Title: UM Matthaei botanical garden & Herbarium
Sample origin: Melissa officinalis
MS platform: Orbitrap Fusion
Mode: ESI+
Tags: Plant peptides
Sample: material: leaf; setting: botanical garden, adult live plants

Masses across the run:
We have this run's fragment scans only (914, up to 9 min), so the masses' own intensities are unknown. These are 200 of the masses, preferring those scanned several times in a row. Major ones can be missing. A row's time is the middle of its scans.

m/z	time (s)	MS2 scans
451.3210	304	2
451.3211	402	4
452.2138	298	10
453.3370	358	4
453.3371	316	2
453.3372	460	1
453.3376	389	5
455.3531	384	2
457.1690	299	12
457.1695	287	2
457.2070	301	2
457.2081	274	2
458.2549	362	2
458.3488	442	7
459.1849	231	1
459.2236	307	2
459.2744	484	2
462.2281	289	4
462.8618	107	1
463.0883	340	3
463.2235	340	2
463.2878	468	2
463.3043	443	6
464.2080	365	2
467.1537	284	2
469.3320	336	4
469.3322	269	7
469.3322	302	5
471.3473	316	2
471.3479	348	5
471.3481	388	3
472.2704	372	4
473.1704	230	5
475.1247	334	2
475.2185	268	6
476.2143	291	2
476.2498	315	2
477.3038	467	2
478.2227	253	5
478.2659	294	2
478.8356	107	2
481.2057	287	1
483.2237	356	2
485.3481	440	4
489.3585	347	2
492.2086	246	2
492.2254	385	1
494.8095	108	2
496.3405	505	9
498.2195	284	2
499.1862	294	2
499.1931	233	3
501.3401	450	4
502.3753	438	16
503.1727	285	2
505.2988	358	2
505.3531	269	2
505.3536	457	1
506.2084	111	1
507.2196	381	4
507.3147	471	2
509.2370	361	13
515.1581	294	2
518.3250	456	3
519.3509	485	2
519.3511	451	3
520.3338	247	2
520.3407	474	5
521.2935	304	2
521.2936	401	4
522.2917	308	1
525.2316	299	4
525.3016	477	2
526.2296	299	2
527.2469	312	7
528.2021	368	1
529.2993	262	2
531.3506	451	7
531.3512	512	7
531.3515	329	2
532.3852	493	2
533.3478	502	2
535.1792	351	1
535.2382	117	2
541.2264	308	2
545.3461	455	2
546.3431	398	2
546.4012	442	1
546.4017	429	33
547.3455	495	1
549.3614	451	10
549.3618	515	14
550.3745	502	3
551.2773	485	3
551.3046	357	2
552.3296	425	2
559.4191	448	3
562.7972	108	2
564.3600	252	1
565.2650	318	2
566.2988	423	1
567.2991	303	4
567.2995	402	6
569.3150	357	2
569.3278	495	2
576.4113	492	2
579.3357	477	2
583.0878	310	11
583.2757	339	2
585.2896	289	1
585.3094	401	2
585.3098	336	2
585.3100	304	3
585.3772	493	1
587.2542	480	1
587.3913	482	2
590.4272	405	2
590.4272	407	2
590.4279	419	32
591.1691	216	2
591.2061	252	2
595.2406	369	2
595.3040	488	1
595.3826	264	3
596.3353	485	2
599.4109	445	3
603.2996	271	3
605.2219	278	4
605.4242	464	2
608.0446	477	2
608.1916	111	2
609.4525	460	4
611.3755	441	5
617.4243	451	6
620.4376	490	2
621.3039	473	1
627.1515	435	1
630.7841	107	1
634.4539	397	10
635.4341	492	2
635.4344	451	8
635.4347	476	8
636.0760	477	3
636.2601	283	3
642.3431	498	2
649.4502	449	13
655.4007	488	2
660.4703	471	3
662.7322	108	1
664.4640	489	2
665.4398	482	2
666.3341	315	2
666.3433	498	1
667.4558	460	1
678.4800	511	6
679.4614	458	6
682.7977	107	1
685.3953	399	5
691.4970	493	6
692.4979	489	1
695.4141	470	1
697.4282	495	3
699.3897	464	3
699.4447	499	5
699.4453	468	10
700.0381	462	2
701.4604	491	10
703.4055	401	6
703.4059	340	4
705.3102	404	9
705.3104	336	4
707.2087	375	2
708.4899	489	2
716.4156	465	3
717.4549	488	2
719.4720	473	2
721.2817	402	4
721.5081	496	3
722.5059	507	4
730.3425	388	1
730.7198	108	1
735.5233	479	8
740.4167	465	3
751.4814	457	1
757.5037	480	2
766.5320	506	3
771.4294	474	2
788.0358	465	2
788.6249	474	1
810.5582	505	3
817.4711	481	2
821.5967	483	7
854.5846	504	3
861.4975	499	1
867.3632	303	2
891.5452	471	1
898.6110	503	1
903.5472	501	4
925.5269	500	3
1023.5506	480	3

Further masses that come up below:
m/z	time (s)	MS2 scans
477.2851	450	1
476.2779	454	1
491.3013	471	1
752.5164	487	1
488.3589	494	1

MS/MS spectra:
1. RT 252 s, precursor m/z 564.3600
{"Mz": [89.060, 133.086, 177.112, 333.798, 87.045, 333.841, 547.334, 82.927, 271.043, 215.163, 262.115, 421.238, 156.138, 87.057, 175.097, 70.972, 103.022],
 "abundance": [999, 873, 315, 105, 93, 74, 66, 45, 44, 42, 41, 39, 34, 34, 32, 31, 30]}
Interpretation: Tentative: dodecaethylene glycol (C24H50O13, [M+NH4]+), OCCOCCOCCOCCOCCOCCOCCOCCOCCOCCOCCOCCO, or a close isomer.
Annotated peaks: m/z 547.334 C24H51O13+ loss of NH3 | m/z 177.112 C8H17O4+ | m/z 175.097 C8H15O4+ | m/z 133.086 C6H13O3+ | m/z 89.060 C4H9O2+ | m/z 87.045 C4H7O2+

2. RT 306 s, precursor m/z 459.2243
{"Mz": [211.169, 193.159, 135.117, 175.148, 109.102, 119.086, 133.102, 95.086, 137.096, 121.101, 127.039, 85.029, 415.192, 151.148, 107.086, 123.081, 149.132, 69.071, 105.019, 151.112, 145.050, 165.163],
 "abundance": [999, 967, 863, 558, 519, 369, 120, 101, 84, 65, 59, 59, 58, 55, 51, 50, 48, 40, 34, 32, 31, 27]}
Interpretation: Tentatively CC1=CC(=O)CC(C)(C)C1CCC(C)OC1OC(COC(=O)CC(=O)O)C(O)C(O)C1O or a related isomer (C22H34O10, [M+H]+). Estimated probability 0.70.
Annotated peaks: m/z 211.169 C13H23O2+ | m/z 193.159 C13H21O+ | m/z 175.148 C13H19+ | m/z 151.148 C11H19+ | m/z 149.132 C11H17+ | m/z 137.096 C9H13O+ | m/z 135.117 C10H15+ | m/z 133.102 C10H13+ | m/z 127.039 C6H7O3+ | m/z 123.081 C8H11O+ | m/z 121.101 C9H13+ | m/z 119.086 C9H11+ | m/z 109.102 C8H13+ | m/z 107.086 C8H11+ | m/z 95.086 C7H11+ | m/z 85.029 C4H5O2+

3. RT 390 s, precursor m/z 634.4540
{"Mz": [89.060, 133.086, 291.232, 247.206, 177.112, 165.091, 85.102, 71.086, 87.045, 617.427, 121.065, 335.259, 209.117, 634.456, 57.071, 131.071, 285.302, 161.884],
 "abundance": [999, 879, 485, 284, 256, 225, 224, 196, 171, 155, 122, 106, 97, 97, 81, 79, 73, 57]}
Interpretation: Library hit: Nonoxynol-9; C33H60O10; [M+NH4]+; CCCCCCCCCc1ccc(OCCOCCOCCOCCOCCOCCOCCOCCOCCO)cc1.
Annotated peaks: m/z 634.456 precursor | m/z 617.427 C33H61O10+ loss of NH3 | m/z 335.259 C21H35O3+ (piece *CCOCCOCCOc1ccc(CCCCCCCCC)cc1) | m/z 291.232 C19H31O2+ (piece *CCOCCOc1ccc(CCCCCCCCC)cc1) | m/z 247.206 C17H27O+ (piece *CCOc1ccc(CCCCCCCCC)cc1) | m/z 209.117 C12H17O3+ | m/z 177.112 C8H17O4+ (piece *CCOCCOCCOCCO) | m/z 165.091 C10H13O2+ | m/z 133.086 C6H13O3+ (piece *CCOCCOCCO) | m/z 131.071 C6H11O3+ | m/z 121.065 C8H9O+ | m/z 89.060 C4H9O2+ (piece *CCOCCO) | m/z 87.045 C4H7O2+ | m/z 85.102 C6H13+ (piece *CCCCCC) | m/z 71.086 C5H11+ (piece *CCCCC) | m/z 57.071 C4H9+ (piece *CCCC)

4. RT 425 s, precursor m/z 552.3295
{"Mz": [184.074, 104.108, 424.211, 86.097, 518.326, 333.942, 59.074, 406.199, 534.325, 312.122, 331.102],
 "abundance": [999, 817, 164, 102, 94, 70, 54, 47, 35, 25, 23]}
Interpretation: A weak lead: LPC 18:2;O2, C26H50NO9P, [M+H]+. Estimated probability 0.89.
Annotated peaks: m/z 424.211 C18H35NO8P+ | m/z 406.199 C18H33NO7P+ | m/z 184.074 C5H15NO4P+ | m/z 104.108 C5H14NO+ | m/z 86.097 C5H12N+

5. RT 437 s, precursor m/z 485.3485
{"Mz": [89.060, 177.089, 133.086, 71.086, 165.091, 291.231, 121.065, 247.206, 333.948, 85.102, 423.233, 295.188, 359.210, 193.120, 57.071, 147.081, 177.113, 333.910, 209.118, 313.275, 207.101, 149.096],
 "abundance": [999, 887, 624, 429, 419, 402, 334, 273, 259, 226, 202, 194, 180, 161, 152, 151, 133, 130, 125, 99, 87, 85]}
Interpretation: Tentatively CCCCCCCCCc1ccc(OCCOCCOCCOCCOCCOCCO)cc1 or a related isomer (C27H48O7, [M+H]+). Estimated probability 0.52. Class: Phenol ethers.
Possible structures for C27H48O7 [M+H]+ (probability): CCCCCCCCCc1ccc(OCCOCCOCCOCCOCCOCCO)cc1 (0.32) | CCCCCCC(C)(C)c1ccc(OCCOCCOCCOCCOCCOCCO)cc1 (0.12) | CCC(C)CCC(CC)c1ccc(OCCOCCOCCOCCOCCOCCO)cc1 (0.04) | something else (0.52)
Annotated peaks: m/z 313.275 C19H37O3+ | m/z 291.231 C19H31O2+ | m/z 247.206 C17H27O+ | m/z 209.118 C12H17O3+ | m/z 165.091 C10H13O2+ | m/z 149.096 C10H13O+ | m/z 147.081 C10H11O+ | m/z 121.065 C8H9O+ | m/z 85.102 C6H13+ | m/z 71.086 C5H11+ | m/z 57.071 C4H9+

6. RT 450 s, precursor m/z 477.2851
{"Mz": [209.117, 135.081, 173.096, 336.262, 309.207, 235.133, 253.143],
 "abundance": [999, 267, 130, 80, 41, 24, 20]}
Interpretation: [M+H]+ of C27H40O7, probably CCCCOCCOCC(O)COc1ccc(C(C)(C)c2ccc(OCC(O)CO)cc2)cc1. Estimated probability 0.73.
Possible structures for C27H40O7 [M+H]+ (probability): CCCCOCCOCC(O)COc1ccc(C(C)(C)c2ccc(OCC(O)CO)cc2)cc1 (0.73) | something else (0.27)
Annotated peaks: m/z 309.207 C18H29O4+ | m/z 209.117 C12H17O3+ (piece *C(C)(C)c1ccc(OCC(O)CO)cc1) | m/z 173.096 C12H13O+ | m/z 135.081 C9H11O+

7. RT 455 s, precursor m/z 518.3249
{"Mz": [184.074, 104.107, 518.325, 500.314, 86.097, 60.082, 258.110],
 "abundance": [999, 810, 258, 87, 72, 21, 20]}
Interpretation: [M+H]+ of LPC 18:3, C26H48NO7P (rule-based lipid annotation). Double-bond position and branching are not determined.
Annotated peaks: m/z 518.325 precursor | m/z 500.314 C26H47NO6P+ loss of H2O | m/z 184.074 C5H15NO4P+ | m/z 104.107 C5H14NO+ | m/z 86.097 C5H12N+

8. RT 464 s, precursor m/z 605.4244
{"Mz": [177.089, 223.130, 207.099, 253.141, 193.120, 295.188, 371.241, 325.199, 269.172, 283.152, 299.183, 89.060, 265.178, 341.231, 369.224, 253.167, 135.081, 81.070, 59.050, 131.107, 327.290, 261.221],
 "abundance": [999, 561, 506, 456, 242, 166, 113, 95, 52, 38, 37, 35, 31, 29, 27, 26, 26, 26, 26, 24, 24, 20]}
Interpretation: Tentatively Polidocanol, CCCCCCCCCCCCOCCOCCOCCOCCOCCOCCOCCOCCOCCO or a related isomer (C30H62O10, [M+Na]+). This ion alone may not settle the call. Estimated probability 0.61.
Annotated peaks: m/z 371.241 C18H36NaO6+ | m/z 269.172 C13H26NaO4+

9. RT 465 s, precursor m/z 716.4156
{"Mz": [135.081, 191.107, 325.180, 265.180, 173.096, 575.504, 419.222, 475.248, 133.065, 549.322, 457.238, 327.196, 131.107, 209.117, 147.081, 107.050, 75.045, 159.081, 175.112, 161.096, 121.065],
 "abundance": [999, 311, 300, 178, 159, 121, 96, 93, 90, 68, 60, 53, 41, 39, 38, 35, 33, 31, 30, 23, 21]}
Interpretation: Tentatively CCCCOCC(O)COc1ccc(C(C)(C)c2ccc(OCC(O)COc3ccc(C(C)(C)c4ccc(OCC5CO5)cc4)cc3)cc2)cc1 or a related isomer (C43H54O8, [M+NH4]+). Estimated probability 0.51.
Possible structures for C43H54O8 [M+NH4]+ (probability): CCCCOCC(O)COc1ccc(C(C)(C)c2ccc(OCC(O)COc3ccc(C(C)(C)c4ccc(OCC5CO5)cc4)cc3)cc2)cc1 (0.37) | CC(C)COCC(O)COc1ccc(C(C)(C)c2ccc(OCC(O)COc3ccc(C(C)(C)c4ccc(OCC5CO5)cc4)cc3)cc2)cc1 (0.15) | something else (0.48)
Annotated peaks: m/z 549.322 C34H45O6+ | m/z 475.248 C30H35O5+ | m/z 457.238 C30H33O4+ | m/z 419.222 C27H31O4+ | m/z 327.196 C21H27O3+ | m/z 325.180 C21H25O3+ | m/z 265.180 C16H25O3+ | m/z 191.107 C12H15O2+ | m/z 173.096 C12H13O+ | m/z 135.081 C9H11O+ | m/z 133.065 C9H9O+ | m/z 131.107 C7H15O2+

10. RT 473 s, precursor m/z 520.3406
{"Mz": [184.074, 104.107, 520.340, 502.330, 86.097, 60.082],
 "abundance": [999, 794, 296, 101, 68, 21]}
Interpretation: Level 3: LPC 18:2 | C26H50NO7P | [M+H]+.
Annotated peaks: m/z 520.340 precursor | m/z 502.330 C26H49NO6P+ loss of H2O | m/z 184.074 C5H15NO4P+ | m/z 104.107 C5H14NO+ | m/z 86.097 C5H12N+

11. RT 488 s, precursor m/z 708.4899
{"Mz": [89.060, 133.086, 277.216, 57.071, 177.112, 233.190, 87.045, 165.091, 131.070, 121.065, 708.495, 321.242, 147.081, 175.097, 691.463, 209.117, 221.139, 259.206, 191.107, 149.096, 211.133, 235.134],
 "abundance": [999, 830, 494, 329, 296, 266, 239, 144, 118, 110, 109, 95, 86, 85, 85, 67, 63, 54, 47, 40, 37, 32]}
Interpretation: Tentatively Octoxynol-11, CC(C)(C)CC(C)(C)c1ccc(OCCOCCOCCOCCOCCOCCOCCOCCOCCOCCOCCO)cc1 (C36H66O12, [M+NH4]+). Estimated probability 0.65.
Possible structures for C36H66O12 [M+NH4]+ (probability): Octoxynol-11, CC(C)(C)CC(C)(C)c1ccc(OCCOCCOCCOCCOCCOCCOCCOCCOCCOCCOCCO)cc1 (0.65) | CCCCCCCCc1ccc(OCCOCCOCCOCCOCCOCCOCCOCCOCCOCCOCCO)cc1 (0.03) | something else (0.32)
Annotated peaks: m/z 708.495 precursor | m/z 691.463 C36H67O12+ loss of NH3 | m/z 321.242 C20H33O3+ | m/z 277.216 C18H29O2+ | m/z 259.206 C18H27O+ | m/z 233.190 C16H25O+ | m/z 221.139 C10H21O5+ | m/z 209.117 C12H17O3+ | m/z 191.107 C12H15O2+ | m/z 177.112 C8H17O4+ | m/z 175.097 C8H15O4+ | m/z 165.091 C10H13O2+ | m/z 147.081 C10H11O+ | m/z 133.086 C6H13O3+ | m/z 131.070 C6H11O3+ | m/z 121.065 C8H9O+ | m/z 89.060 C4H9O2+ | m/z 87.045 C4H7O2+ | m/z 57.071 C4H9+

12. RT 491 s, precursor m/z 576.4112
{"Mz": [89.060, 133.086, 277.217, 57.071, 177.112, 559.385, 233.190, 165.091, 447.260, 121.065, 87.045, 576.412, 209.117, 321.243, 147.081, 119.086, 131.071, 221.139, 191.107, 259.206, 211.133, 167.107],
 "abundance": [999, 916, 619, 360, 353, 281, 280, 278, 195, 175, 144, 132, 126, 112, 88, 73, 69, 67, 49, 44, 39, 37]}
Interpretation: Tentatively Anapoe-X-114, CC(C)(C)CC(C)(C)c1ccc(OCCOCCOCCOCCOCCOCCOCCOCCO)cc1 (C30H54O9, [M+NH4]+). Estimated probability 0.54.
Possible structures for C30H54O9 [M+NH4]+ (probability): Anapoe-X-114, CC(C)(C)CC(C)(C)c1ccc(OCCOCCOCCOCCOCCOCCOCCOCCO)cc1 (0.54) | CCCCCCCCc1ccc(OCCOCCOCCOCCOCCOCCOCCOCCO)cc1 (0.11) | something else (0.35)
Annotated peaks: m/z 576.412 precursor | m/z 559.385 C30H55O9+ loss of NH3 | m/z 447.260 C22H39O9+ | m/z 277.217 C18H29O2+ | m/z 259.206 C18H27O+ | m/z 233.190 C16H25O+ | m/z 221.139 C10H21O5+ | m/z 209.117 C12H17O3+ | m/z 191.107 C12H15O2+ | m/z 177.112 C8H17O4+ | m/z 165.091 C10H13O2+ | m/z 147.081 C10H11O+ | m/z 133.086 C6H13O3+ | m/z 131.071 C6H11O3+ | m/z 121.065 C8H9O+ | m/z 119.086 C9H11+ | m/z 89.060 C4H9O2+ | m/z 87.045 C4H7O2+ | m/z 57.071 C4H9+

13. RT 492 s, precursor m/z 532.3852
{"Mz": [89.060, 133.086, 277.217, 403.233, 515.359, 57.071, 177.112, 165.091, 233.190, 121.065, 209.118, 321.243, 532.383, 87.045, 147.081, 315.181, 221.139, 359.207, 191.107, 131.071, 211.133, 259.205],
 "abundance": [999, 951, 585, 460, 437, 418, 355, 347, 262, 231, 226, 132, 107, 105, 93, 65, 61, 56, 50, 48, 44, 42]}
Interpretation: [M+NH4]+ of C28H50O8, probably CC(C)(C)CC(C)(C)c1ccc(OCCOCCOCCOCCOCCOCCOCCO)cc1. Estimated probability 0.79.
Possible structures for C28H50O8 [M+NH4]+ (probability): CC(C)(C)CC(C)(C)c1ccc(OCCOCCOCCOCCOCCOCCOCCO)cc1 (0.79) | something else (0.21)
Annotated peaks: m/z 532.383 precursor | m/z 515.359 C28H51O8+ loss of NH3 | m/z 403.233 C20H35O8+ (piece *c1ccc(OCCOCCOCCOCCOCCOCCOCCO)cc1) | m/z 359.207 C18H31O7+ | m/z 315.181 C16H27O6+ | m/z 277.217 C18H29O2+ (piece *CCOCCOc1ccc(C(C)(C)CC(C)(C)C)cc1) | m/z 259.205 C18H27O+ | m/z 233.190 C16H25O+ (piece *CCOc1ccc(C(C)(C)CC(C)(C)C)cc1) | m/z 211.133 C12H19O3+ | m/z 209.118 C12H17O3+ | m/z 191.107 C12H15O2+ | m/z 165.091 C10H13O2+ | m/z 147.081 C10H11O+ | m/z 131.071 C6H11O3+ | m/z 121.065 C8H9O+ | m/z 87.045 C4H7O2+ | m/z 57.071 C4H9+ (piece *C(C)(C)C)

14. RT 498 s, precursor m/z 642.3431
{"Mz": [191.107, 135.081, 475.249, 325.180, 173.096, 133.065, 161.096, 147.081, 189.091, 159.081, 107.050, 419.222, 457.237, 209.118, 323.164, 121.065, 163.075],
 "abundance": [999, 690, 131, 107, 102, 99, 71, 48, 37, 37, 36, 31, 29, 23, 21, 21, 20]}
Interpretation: [M+NH4]+ of C39H44O7, probably CC(C)(c1ccc(OCC(O)COc2ccc(C(C)(C)c3ccc(OCC4CO4)cc3)cc2)cc1)c1ccc(OCC2CO2)cc1. Estimated probability 0.70. Class: Benzene and substituted derivatives.
Possible structures for C39H44O7 [M+NH4]+ (probability): CC(C)(c1ccc(OCC(O)COc2ccc(C(C)(C)c3ccc(OCC4CO4)cc3)cc2)cc1)c1ccc(OCC2CO2)cc1 (0.70) | something else (0.30)
Annotated peaks: m/z 475.249 C30H35O5+ | m/z 325.180 C21H25O3+ | m/z 191.107 C12H15O2+ (piece *C(C)(C)c1ccc(OCC2CO2)cc1) | m/z 173.096 C12H13O+ | m/z 161.096 C11H13O+ | m/z 147.081 C10H11O+ | m/z 135.081 C9H11O+ | m/z 133.065 C9H9O+

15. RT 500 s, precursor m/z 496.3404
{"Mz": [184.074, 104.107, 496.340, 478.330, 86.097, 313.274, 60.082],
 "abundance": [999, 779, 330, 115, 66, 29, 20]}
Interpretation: LPC 16:0, C24H50NO7P, [M+H]+; lysophosphatidylcholine by its class-specific fragments.
Annotated peaks: m/z 496.340 precursor | m/z 478.330 C24H49NO6P+ loss of H2O | m/z 184.074 C5H15NO4P+ | m/z 104.107 C5H14NO+ | m/z 86.097 C5H12N+

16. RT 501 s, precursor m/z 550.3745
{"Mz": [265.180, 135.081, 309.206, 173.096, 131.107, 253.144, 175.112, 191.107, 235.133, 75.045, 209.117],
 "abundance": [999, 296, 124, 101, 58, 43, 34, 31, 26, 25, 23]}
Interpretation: Tentatively CCCCOCCOCC(O)COc1ccc(C(C)(C)c2ccc(OCC(O)COCCCC)cc2)cc1 (C31H48O7, [M+NH4]+). Estimated probability 0.65.
Possible structures for C31H48O7 [M+NH4]+ (probability): CCCCOCCOCC(O)COc1ccc(C(C)(C)c2ccc(OCC(O)COCCCC)cc2)cc1 (0.65) | CC(C)COCCOCC(O)COc1ccc(C(C)(C)c2ccc(OCC(O)COCC(C)C)cc2)cc1 (in silico) (0.03) | something else (0.32)
Annotated peaks: m/z 309.206 C18H29O4+ | m/z 265.180 C16H25O3+ | m/z 253.144 C14H21O4+ | m/z 173.096 C12H13O+ | m/z 135.081 C9H11O+ | m/z 131.107 C7H15O2+

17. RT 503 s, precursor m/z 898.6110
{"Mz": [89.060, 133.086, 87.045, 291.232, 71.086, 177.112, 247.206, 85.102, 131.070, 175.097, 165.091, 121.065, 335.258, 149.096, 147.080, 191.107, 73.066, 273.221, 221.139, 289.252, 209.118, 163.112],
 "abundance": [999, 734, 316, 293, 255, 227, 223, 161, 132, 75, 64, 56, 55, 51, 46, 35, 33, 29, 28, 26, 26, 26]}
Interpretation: Tentatively CCCCCCCCCc1ccc(OCCOCCOCCOCCOCCOCCOCCOCCOCCOCCOCCOCCOCCOCCOCCO)cc1 or a related isomer (C45H84O16, [M+NH4]+). Estimated probability 0.52.
Possible structures for C45H84O16 [M+NH4]+ (probability): CCCCCCCCCc1ccc(OCCOCCOCCOCCOCCOCCOCCOCCOCCOCCOCCOCCOCCOCCOCCO)cc1 (0.39) | CCC(C)CCC(CC)c1ccc(OCCOCCOCCOCCOCCOCCOCCOCCOCCOCCOCCOCCOCCOCCOCCO)cc1 (0.04) | something else (0.57)
Annotated peaks: m/z 335.258 C21H35O3+ | m/z 291.232 C19H31O2+ | m/z 247.206 C17H27O+ | m/z 177.112 C8H17O4+ | m/z 175.097 C8H15O4+ | m/z 165.091 C10H13O2+ | m/z 149.096 C10H13O+ | m/z 147.080 C10H11O+ | m/z 133.086 C6H13O3+ | m/z 131.070 C6H11O3+ | m/z 121.065 C8H9O+ | m/z 89.060 C4H9O2+ | m/z 87.045 C4H7O2+ | m/z 85.102 C6H13+ | m/z 71.086 C5H11+

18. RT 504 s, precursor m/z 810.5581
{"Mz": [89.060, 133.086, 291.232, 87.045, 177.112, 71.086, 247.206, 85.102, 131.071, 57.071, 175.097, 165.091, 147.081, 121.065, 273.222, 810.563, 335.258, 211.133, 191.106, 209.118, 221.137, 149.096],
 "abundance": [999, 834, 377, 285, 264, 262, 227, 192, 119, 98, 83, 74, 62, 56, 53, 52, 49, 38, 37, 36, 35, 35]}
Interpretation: Tentatively CCCCCCCCCc1ccc(OCCOCCOCCOCCOCCOCCOCCOCCOCCOCCOCCOCCOCCO)cc1 or a related isomer (C41H76O14, [M+NH4]+). Estimated probability 0.52.
Possible structures for C41H76O14 [M+NH4]+ (probability): CCCCCCCCCc1ccc(OCCOCCOCCOCCOCCOCCOCCOCCOCCOCCOCCOCCOCCO)cc1 (0.23) | CCCCCCC(C)(C)c1ccc(OCCOCCOCCOCCOCCOCCOCCOCCOCCOCCOCCOCCOCCO)cc1 (0.05) | CCC(C)CCC(CC)c1ccc(OCCOCCOCCOCCOCCOCCOCCOCCOCCOCCOCCOCCOCCO)cc1 (0.05) | CCCCCC(C)(CC)c1ccc(OCCOCCOCCOCCOCCOCCOCCOCCOCCOCCOCCOCCOCCO)cc1 (0.03) | something else (0.64)
Annotated peaks: m/z 810.563 precursor | m/z 335.258 C21H35O3+ | m/z 291.232 C19H31O2+ | m/z 273.222 C19H29O+ | m/z 247.206 C17H27O+ | m/z 177.112 C8H17O4+ | m/z 175.097 C8H15O4+ | m/z 165.091 C10H13O2+ | m/z 147.081 C10H11O+ | m/z 133.086 C6H13O3+ | m/z 131.071 C6H11O3+ | m/z 121.065 C8H9O+ | m/z 89.060 C4H9O2+ | m/z 87.045 C4H7O2+ | m/z 85.102 C6H13+ | m/z 71.086 C5H11+ | m/z 57.071 C4H9+

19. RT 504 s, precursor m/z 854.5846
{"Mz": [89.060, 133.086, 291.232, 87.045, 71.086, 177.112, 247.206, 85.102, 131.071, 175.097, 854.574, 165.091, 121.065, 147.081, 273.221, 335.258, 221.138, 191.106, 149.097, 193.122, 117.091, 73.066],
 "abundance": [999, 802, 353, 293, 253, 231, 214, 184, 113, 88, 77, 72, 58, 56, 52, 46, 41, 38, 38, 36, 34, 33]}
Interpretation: Tentatively CCCCCCCCCc1ccc(OCCOCCOCCOCCOCCOCCOCCOCCOCCOCCOCCOCCOCCOCCO)cc1 or a related isomer (C43H80O15, [M+NH4]+). Estimated probability 0.52.
Possible structures for C43H80O15 [M+NH4]+ (probability): CCCCCCCCCc1ccc(OCCOCCOCCOCCOCCOCCOCCOCCOCCOCCOCCOCCOCCOCCO)cc1 (0.33) | CCC(C)CCC(CC)c1ccc(OCCOCCOCCOCCOCCOCCOCCOCCOCCOCCOCCOCCOCCOCCO)cc1 (0.06) | CCCCCCC(C)(C)c1ccc(OCCOCCOCCOCCOCCOCCOCCOCCOCCOCCOCCOCCOCCOCCO)cc1 (0.04) | something else (0.57)
Annotated peaks: m/z 335.258 C21H35O3+ | m/z 291.232 C19H31O2+ | m/z 273.221 C19H29O+ | m/z 247.206 C17H27O+ | m/z 221.138 C10H21O5+ | m/z 177.112 C8H17O4+ | m/z 175.097 C8H15O4+ | m/z 165.091 C10H13O2+ | m/z 147.081 C10H11O+ | m/z 133.086 C6H13O3+ | m/z 131.071 C6H11O3+ | m/z 121.065 C8H9O+ | m/z 89.060 C4H9O2+ | m/z 87.045 C4H7O2+ | m/z 85.102 C6H13+ | m/z 71.086 C5H11+

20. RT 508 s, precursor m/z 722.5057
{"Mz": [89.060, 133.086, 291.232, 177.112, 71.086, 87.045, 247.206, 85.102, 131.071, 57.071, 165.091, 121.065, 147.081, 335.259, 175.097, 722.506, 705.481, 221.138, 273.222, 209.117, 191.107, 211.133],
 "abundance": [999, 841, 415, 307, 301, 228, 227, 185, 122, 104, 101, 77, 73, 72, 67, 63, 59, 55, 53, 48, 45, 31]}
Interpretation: Tentatively CCCCCCCCCc1ccc(OCCOCCOCCOCCOCCOCCOCCOCCOCCOCCOCCO)cc1 or a related isomer (C37H68O12, [M+NH4]+). Estimated probability 0.52. Class: Phenol ethers.
Possible structures for C37H68O12 [M+NH4]+ (probability): CCCCCCCCCc1ccc(OCCOCCOCCOCCOCCOCCOCCOCCOCCOCCOCCO)cc1 (0.37) | CCCCCCC(C)(C)c1ccc(OCCOCCOCCOCCOCCOCCOCCOCCOCCOCCOCCO)cc1 (0.11) | CCC(C)CCC(CC)c1ccc(OCCOCCOCCOCCOCCOCCOCCOCCOCCOCCOCCO)cc1 (0.06) | something else (0.46)
Annotated peaks: m/z 722.506 precursor | m/z 705.481 C37H69O12+ loss of NH3 | m/z 335.259 C21H35O3+ | m/z 291.232 C19H31O2+ | m/z 273.222 C19H29O+ | m/z 247.206 C17H27O+ | m/z 221.138 C10H21O5+ | m/z 209.117 C12H17O3+ | m/z 191.107 C12H15O2+ | m/z 177.112 C8H17O4+ | m/z 175.097 C8H15O4+ | m/z 165.091 C10H13O2+ | m/z 147.081 C10H11O+ | m/z 133.086 C6H13O3+ | m/z 131.071 C6H11O3+ | m/z 121.065 C8H9O+ | m/z 89.060 C4H9O2+ | m/z 87.045 C4H7O2+ | m/z 85.102 C6H13+ | m/z 71.086 C5H11+ | m/z 57.071 C4H9+

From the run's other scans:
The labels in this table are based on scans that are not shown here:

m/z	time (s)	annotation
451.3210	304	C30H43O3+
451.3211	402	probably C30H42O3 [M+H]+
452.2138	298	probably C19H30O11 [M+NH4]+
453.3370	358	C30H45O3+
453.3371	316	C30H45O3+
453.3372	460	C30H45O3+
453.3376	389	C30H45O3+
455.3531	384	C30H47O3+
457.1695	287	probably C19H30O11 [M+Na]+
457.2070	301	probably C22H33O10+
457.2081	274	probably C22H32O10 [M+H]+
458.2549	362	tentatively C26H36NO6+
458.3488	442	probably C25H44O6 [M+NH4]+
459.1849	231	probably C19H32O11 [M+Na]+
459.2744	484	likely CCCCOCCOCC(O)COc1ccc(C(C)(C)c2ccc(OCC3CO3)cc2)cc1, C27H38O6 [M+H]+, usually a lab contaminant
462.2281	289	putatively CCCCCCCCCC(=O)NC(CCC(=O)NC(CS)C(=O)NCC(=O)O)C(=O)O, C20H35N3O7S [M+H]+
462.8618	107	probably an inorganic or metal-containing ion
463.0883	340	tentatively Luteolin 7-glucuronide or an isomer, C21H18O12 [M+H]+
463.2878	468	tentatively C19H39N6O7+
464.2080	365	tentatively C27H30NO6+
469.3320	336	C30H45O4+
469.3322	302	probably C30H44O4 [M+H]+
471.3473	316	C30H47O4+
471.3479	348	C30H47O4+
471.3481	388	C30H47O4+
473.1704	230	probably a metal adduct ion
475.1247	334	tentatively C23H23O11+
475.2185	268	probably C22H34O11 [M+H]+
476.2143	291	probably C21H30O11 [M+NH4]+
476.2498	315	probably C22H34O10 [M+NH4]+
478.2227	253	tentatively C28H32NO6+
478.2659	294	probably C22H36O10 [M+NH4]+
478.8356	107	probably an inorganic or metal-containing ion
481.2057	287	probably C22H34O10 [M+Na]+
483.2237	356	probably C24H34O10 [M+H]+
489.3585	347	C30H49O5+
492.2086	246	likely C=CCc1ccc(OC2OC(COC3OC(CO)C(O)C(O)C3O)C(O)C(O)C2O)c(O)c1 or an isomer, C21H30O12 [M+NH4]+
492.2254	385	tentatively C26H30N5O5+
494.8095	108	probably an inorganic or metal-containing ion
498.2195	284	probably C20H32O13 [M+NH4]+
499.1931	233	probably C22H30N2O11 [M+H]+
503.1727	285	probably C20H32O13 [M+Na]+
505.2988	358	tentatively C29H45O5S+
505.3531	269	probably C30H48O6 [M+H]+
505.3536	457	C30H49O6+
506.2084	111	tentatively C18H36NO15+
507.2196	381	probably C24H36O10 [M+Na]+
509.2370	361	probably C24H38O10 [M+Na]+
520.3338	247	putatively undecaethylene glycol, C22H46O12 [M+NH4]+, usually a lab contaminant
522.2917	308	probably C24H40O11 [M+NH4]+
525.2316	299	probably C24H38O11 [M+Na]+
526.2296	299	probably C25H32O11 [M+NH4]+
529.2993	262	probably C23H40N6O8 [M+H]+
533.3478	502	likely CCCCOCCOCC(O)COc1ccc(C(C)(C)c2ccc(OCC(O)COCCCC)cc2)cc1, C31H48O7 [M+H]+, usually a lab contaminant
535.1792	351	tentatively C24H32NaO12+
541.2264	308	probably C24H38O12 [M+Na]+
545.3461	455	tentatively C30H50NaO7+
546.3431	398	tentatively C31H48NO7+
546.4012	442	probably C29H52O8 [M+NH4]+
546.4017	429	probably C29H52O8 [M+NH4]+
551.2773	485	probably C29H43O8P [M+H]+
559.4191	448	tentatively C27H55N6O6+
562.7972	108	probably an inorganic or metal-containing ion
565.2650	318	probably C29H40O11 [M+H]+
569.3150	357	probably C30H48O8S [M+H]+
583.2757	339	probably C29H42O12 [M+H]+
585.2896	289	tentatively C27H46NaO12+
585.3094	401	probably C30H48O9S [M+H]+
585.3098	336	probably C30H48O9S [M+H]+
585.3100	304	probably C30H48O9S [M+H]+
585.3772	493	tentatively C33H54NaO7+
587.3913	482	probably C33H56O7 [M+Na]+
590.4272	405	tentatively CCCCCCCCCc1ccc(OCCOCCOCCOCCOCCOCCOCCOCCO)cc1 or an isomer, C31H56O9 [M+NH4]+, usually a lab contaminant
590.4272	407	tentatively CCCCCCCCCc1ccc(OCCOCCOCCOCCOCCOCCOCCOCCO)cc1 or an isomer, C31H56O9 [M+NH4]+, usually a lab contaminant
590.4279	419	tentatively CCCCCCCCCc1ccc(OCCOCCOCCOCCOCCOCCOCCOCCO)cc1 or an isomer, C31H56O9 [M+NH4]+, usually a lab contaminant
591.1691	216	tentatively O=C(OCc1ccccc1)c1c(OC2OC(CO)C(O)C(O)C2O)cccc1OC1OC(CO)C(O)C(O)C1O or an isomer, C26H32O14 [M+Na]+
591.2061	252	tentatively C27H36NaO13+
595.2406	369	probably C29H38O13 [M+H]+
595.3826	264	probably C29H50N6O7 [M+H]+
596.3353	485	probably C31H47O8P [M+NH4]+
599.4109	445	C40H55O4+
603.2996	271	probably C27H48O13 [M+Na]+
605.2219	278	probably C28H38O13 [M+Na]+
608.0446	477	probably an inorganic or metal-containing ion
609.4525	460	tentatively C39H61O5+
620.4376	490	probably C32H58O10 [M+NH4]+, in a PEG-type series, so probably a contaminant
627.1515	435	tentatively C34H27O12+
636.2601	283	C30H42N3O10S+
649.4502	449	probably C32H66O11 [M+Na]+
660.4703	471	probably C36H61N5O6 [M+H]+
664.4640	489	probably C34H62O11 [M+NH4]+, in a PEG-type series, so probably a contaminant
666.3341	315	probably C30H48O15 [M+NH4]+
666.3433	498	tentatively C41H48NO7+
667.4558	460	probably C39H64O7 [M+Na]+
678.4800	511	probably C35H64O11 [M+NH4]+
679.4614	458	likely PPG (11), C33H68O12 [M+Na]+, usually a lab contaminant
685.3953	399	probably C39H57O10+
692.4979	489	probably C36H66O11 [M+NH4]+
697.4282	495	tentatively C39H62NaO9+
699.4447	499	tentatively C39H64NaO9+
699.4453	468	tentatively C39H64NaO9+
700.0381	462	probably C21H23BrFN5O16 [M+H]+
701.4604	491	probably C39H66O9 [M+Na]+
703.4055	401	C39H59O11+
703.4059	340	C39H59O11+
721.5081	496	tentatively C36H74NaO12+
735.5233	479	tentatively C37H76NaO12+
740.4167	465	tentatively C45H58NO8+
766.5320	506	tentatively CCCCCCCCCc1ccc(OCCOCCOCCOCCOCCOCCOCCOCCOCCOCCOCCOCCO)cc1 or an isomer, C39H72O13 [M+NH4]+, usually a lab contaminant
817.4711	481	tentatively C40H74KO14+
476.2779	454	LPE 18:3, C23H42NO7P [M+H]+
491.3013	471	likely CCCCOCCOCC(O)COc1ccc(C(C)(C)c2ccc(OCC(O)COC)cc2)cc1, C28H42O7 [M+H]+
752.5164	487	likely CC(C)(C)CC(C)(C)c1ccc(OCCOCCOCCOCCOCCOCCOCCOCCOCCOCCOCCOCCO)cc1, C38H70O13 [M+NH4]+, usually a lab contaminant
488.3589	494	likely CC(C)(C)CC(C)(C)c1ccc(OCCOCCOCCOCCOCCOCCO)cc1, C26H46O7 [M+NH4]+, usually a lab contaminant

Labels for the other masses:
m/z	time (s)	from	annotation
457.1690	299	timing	probably [M+Na]+ of the molecule that gives 452.2138 (C19H30O11)
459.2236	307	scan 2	tentatively CC1=CC(=O)CC(C)(C)C1CCC(C)OC1OC(COC(=O)CC(=O)O)C(O)C(O)C1O or an isomer, C22H34O10 [M+H]+
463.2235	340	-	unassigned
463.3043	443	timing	probably [M+Na]+ of the molecule that gives 458.3488 (C25H44O6)
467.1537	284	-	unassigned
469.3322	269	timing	probably [M+H-2H2O]+ of the molecule that gives 505.3531 (C30H48O6)
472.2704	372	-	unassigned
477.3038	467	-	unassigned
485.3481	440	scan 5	tentatively CCCCCCCCCc1ccc(OCCOCCOCCOCCOCCOCCO)cc1 or an isomer, C27H48O7 [M+H]+, usually a lab contaminant
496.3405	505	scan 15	LPC 16:0, C24H50NO7P [M+H]+
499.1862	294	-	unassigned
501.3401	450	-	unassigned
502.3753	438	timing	probably [M+NH4]+ of the molecule that gives 485.3481 (tentatively CCCCCCCCCc1ccc(OCCOCCOCCOCCOCCOCCO)cc1 or an isomer), usually a lab contaminant
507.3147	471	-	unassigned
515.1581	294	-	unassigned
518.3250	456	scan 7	LPC 18:3, C26H48NO7P [M+H]+
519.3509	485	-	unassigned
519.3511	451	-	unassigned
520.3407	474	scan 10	LPC 18:2, C26H50NO7P [M+H]+
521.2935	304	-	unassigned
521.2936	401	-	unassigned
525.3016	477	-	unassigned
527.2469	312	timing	probably [M+Na]+ of the molecule that gives 522.2917 (C24H40O11)
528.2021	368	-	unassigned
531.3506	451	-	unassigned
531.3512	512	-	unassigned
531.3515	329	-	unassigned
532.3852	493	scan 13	likely CC(C)(C)CC(C)(C)c1ccc(OCCOCCOCCOCCOCCOCCOCCO)cc1, C28H50O8 [M+NH4]+, usually a lab contaminant
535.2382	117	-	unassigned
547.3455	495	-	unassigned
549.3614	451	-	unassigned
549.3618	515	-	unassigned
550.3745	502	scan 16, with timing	probably [M+NH4]+ of the molecule that gives 533.3478 (C31H48O7), usually a lab contaminant
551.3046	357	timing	probably [M+H-H2O]+ of the molecule that gives 569.3150 (C30H48O8S)
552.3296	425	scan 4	tentatively LPC 18:2;O2, C26H50NO9P [M+H]+
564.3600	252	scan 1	tentatively dodecaethylene glycol or an isomer, C24H50O13 [M+NH4]+, usually a lab contaminant
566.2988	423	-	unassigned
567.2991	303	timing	probably [M+H-H2O]+ of the molecule that gives 585.3100 (C30H48O9S)
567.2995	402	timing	probably [M+H-H2O]+ of the molecule that gives 585.3094 (C30H48O9S)
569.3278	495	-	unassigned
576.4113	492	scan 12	tentatively Anapoe-X-114, C30H54O9 [M+NH4]+, usually a lab contaminant
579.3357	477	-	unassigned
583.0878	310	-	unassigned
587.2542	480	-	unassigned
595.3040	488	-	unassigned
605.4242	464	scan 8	tentatively Polidocanol or an isomer, C30H62O10 [M+Na]+, usually a lab contaminant
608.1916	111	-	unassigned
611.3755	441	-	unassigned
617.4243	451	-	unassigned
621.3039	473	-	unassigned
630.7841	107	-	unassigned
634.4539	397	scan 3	putatively Nonoxynol-9, C33H60O10 [M+NH4]+, usually a lab contaminant
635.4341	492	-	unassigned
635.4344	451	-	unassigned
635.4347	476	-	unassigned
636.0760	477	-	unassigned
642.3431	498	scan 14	likely CC(C)(c1ccc(OCC(O)COc2ccc(C(C)(C)c3ccc(OCC4CO4)cc3)cc2)cc1)c1ccc(OCC2CO2)cc1, C39H44O7 [M+NH4]+, usually a lab contaminant
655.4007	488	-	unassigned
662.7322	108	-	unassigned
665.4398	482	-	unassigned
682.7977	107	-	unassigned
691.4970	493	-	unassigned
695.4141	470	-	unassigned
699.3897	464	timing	probably [M+H]+ of the molecule that gives 716.4156 (C43H54O8)
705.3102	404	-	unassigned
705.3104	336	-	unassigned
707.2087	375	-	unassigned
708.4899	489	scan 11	tentatively Octoxynol-11, C36H66O12 [M+NH4]+, usually a lab contaminant
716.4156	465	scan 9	tentatively CCCCOCC(O)COc1ccc(C(C)(C)c2ccc(OCC(O)COc3ccc(C(C)(C)c4ccc(OCC5CO5)cc4)cc3)cc2)cc1 or an isomer, C43H54O8 [M+NH4]+
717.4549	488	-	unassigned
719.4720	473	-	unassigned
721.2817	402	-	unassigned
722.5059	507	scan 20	tentatively CCCCCCCCCc1ccc(OCCOCCOCCOCCOCCOCCOCCOCCOCCOCCOCCO)cc1 or an isomer, C37H68O12 [M+NH4]+, usually a lab contaminant
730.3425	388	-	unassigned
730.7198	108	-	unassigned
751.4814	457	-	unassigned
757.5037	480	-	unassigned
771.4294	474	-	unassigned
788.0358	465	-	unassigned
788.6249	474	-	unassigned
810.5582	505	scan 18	tentatively CCCCCCCCCc1ccc(OCCOCCOCCOCCOCCOCCOCCOCCOCCOCCOCCOCCOCCO)cc1 or an isomer, C41H76O14 [M+NH4]+, usually a lab contaminant
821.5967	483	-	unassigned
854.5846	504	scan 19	tentatively CCCCCCCCCc1ccc(OCCOCCOCCOCCOCCOCCOCCOCCOCCOCCOCCOCCOCCOCCO)cc1 or an isomer, C43H80O15 [M+NH4]+, usually a lab contaminant
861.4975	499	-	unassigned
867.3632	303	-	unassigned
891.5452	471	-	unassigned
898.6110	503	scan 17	tentatively CCCCCCCCCc1ccc(OCCOCCOCCOCCOCCOCCOCCOCCOCCOCCOCCOCCOCCOCCOCCO)cc1 or an isomer, C45H84O16 [M+NH4]+, usually a lab contaminant
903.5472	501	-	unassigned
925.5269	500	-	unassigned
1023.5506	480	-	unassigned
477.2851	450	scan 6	likely CCCCOCCOCC(O)COc1ccc(C(C)(C)c2ccc(OCC(O)CO)cc2)cc1, C27H40O7 [M+H]+, usually a lab contaminant

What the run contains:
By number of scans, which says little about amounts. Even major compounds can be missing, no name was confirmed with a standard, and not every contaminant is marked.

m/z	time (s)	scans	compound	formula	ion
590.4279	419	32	tentatively CCCCCCCCCc1ccc(OCCOCCOCCOCCOCCOCCOCCOCCO)cc1 or an isomer, usually a lab contaminant	C31H56O9	[M+NH4]+
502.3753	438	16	tentatively CCCCCCCCCc1ccc(OCCOCCOCCOCCOCCOCCO)cc1 or an isomer, usually a lab contaminant	C27H48O7	probably [M+NH4]+
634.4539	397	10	putatively Nonoxynol-9, usually a lab contaminant	C33H60O10	[M+NH4]+
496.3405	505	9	LPC 16:0	C24H50NO7P	[M+H]+
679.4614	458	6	likely PPG (11), usually a lab contaminant	C33H68O12	[M+Na]+
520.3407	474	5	LPC 18:2	C26H50NO7P	[M+H]+
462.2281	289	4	putatively CCCCCCCCCC(=O)NC(CCC(=O)NC(CS)C(=O)NCC(=O)O)C(=O)O	C20H35N3O7S	[M+H]+
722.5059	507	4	tentatively CCCCCCCCCc1ccc(OCCOCCOCCOCCOCCOCCOCCOCCOCCOCCOCCO)cc1 or an isomer, usually a lab contaminant	C37H68O12	[M+NH4]+
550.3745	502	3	likely CCCCOCCOCC(O)COc1ccc(C(C)(C)c2ccc(OCC(O)COCCCC)cc2)cc1, usually a lab contaminant	C31H48O7	probably [M+NH4]+
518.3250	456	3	LPC 18:3	C26H48NO7P	[M+H]+
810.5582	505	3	tentatively CCCCCCCCCc1ccc(OCCOCCOCCOCCOCCOCCOCCOCCOCCOCCOCCOCCOCCO)cc1 or an isomer, usually a lab contaminant	C41H76O14	[M+NH4]+
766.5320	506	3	tentatively CCCCCCCCCc1ccc(OCCOCCOCCOCCOCCOCCOCCOCCOCCOCCOCCOCCO)cc1 or an isomer, usually a lab contaminant	C39H72O13	[M+NH4]+
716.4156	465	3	tentatively CCCCOCC(O)COc1ccc(C(C)(C)c2ccc(OCC(O)COc3ccc(C(C)(C)c4ccc(OCC5CO5)cc4)cc3)cc2)cc1 or an isomer	C43H54O8	[M+NH4]+
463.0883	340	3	tentatively Luteolin 7-glucuronide or an isomer	C21H18O12	[M+H]+
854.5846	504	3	tentatively CCCCCCCCCc1ccc(OCCOCCOCCOCCOCCOCCOCCOCCOCCOCCOCCOCCOCCOCCO)cc1 or an isomer, usually a lab contaminant	C43H80O15	[M+NH4]+
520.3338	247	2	putatively undecaethylene glycol, usually a lab contaminant	C22H46O12	[M+NH4]+
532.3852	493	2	likely CC(C)(C)CC(C)(C)c1ccc(OCCOCCOCCOCCOCCOCCOCCO)cc1, usually a lab contaminant	C28H50O8	[M+NH4]+
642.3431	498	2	likely CC(C)(c1ccc(OCC(O)COc2ccc(C(C)(C)c3ccc(OCC4CO4)cc3)cc2)cc1)c1ccc(OCC2CO2)cc1, usually a lab contaminant	C39H44O7	[M+NH4]+
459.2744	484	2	likely CCCCOCCOCC(O)COc1ccc(C(C)(C)c2ccc(OCC3CO3)cc2)cc1, usually a lab contaminant	C27H38O6	[M+H]+
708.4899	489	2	tentatively Octoxynol-11, usually a lab contaminant	C36H66O12	[M+NH4]+
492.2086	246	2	likely C=CCc1ccc(OC2OC(COC3OC(CO)C(O)C(O)C3O)C(O)C(O)C2O)c(O)c1 or an isomer	C21H30O12	[M+NH4]+
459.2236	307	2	tentatively CC1=CC(=O)CC(C)(C)C1CCC(C)OC1OC(COC(=O)CC(=O)O)C(O)C(O)C1O or an isomer	C22H34O10	[M+H]+
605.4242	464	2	tentatively Polidocanol or an isomer, usually a lab contaminant	C30H62O10	[M+Na]+
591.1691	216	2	tentatively O=C(OCc1ccccc1)c1c(OC2OC(CO)C(O)C(O)C2O)cccc1OC1OC(CO)C(O)C(O)C1O or an isomer	C26H32O14	[M+Na]+
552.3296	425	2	tentatively LPC 18:2;O2	C26H50NO9P	[M+H]+
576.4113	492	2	tentatively Anapoe-X-114, usually a lab contaminant	C30H54O9	[M+NH4]+
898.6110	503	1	tentatively CCCCCCCCCc1ccc(OCCOCCOCCOCCOCCOCCOCCOCCOCCOCCOCCOCCOCCOCCOCCO)cc1 or an isomer, usually a lab contaminant	C45H84O16	[M+NH4]+
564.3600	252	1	tentatively dodecaethylene glycol or an isomer, usually a lab contaminant	C24H50O13	[M+NH4]+
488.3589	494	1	likely CC(C)(C)CC(C)(C)c1ccc(OCCOCCOCCOCCOCCOCCO)cc1, usually a lab contaminant	C26H46O7	[M+NH4]+
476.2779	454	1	LPE 18:3	C23H42NO7P	[M+H]+
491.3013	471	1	likely CCCCOCCOCC(O)COc1ccc(C(C)(C)c2ccc(OCC(O)COC)cc2)cc1	C28H42O7	[M+H]+
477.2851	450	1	likely CCCCOCCOCC(O)COc1ccc(C(C)(C)c2ccc(OCC(O)CO)cc2)cc1, usually a lab contaminant	C27H40O7	[M+H]+
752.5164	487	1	likely CC(C)(C)CC(C)(C)c1ccc(OCCOCCOCCOCCOCCOCCOCCOCCOCCOCCOCCOCCO)cc1, usually a lab contaminant	C38H70O13	[M+NH4]+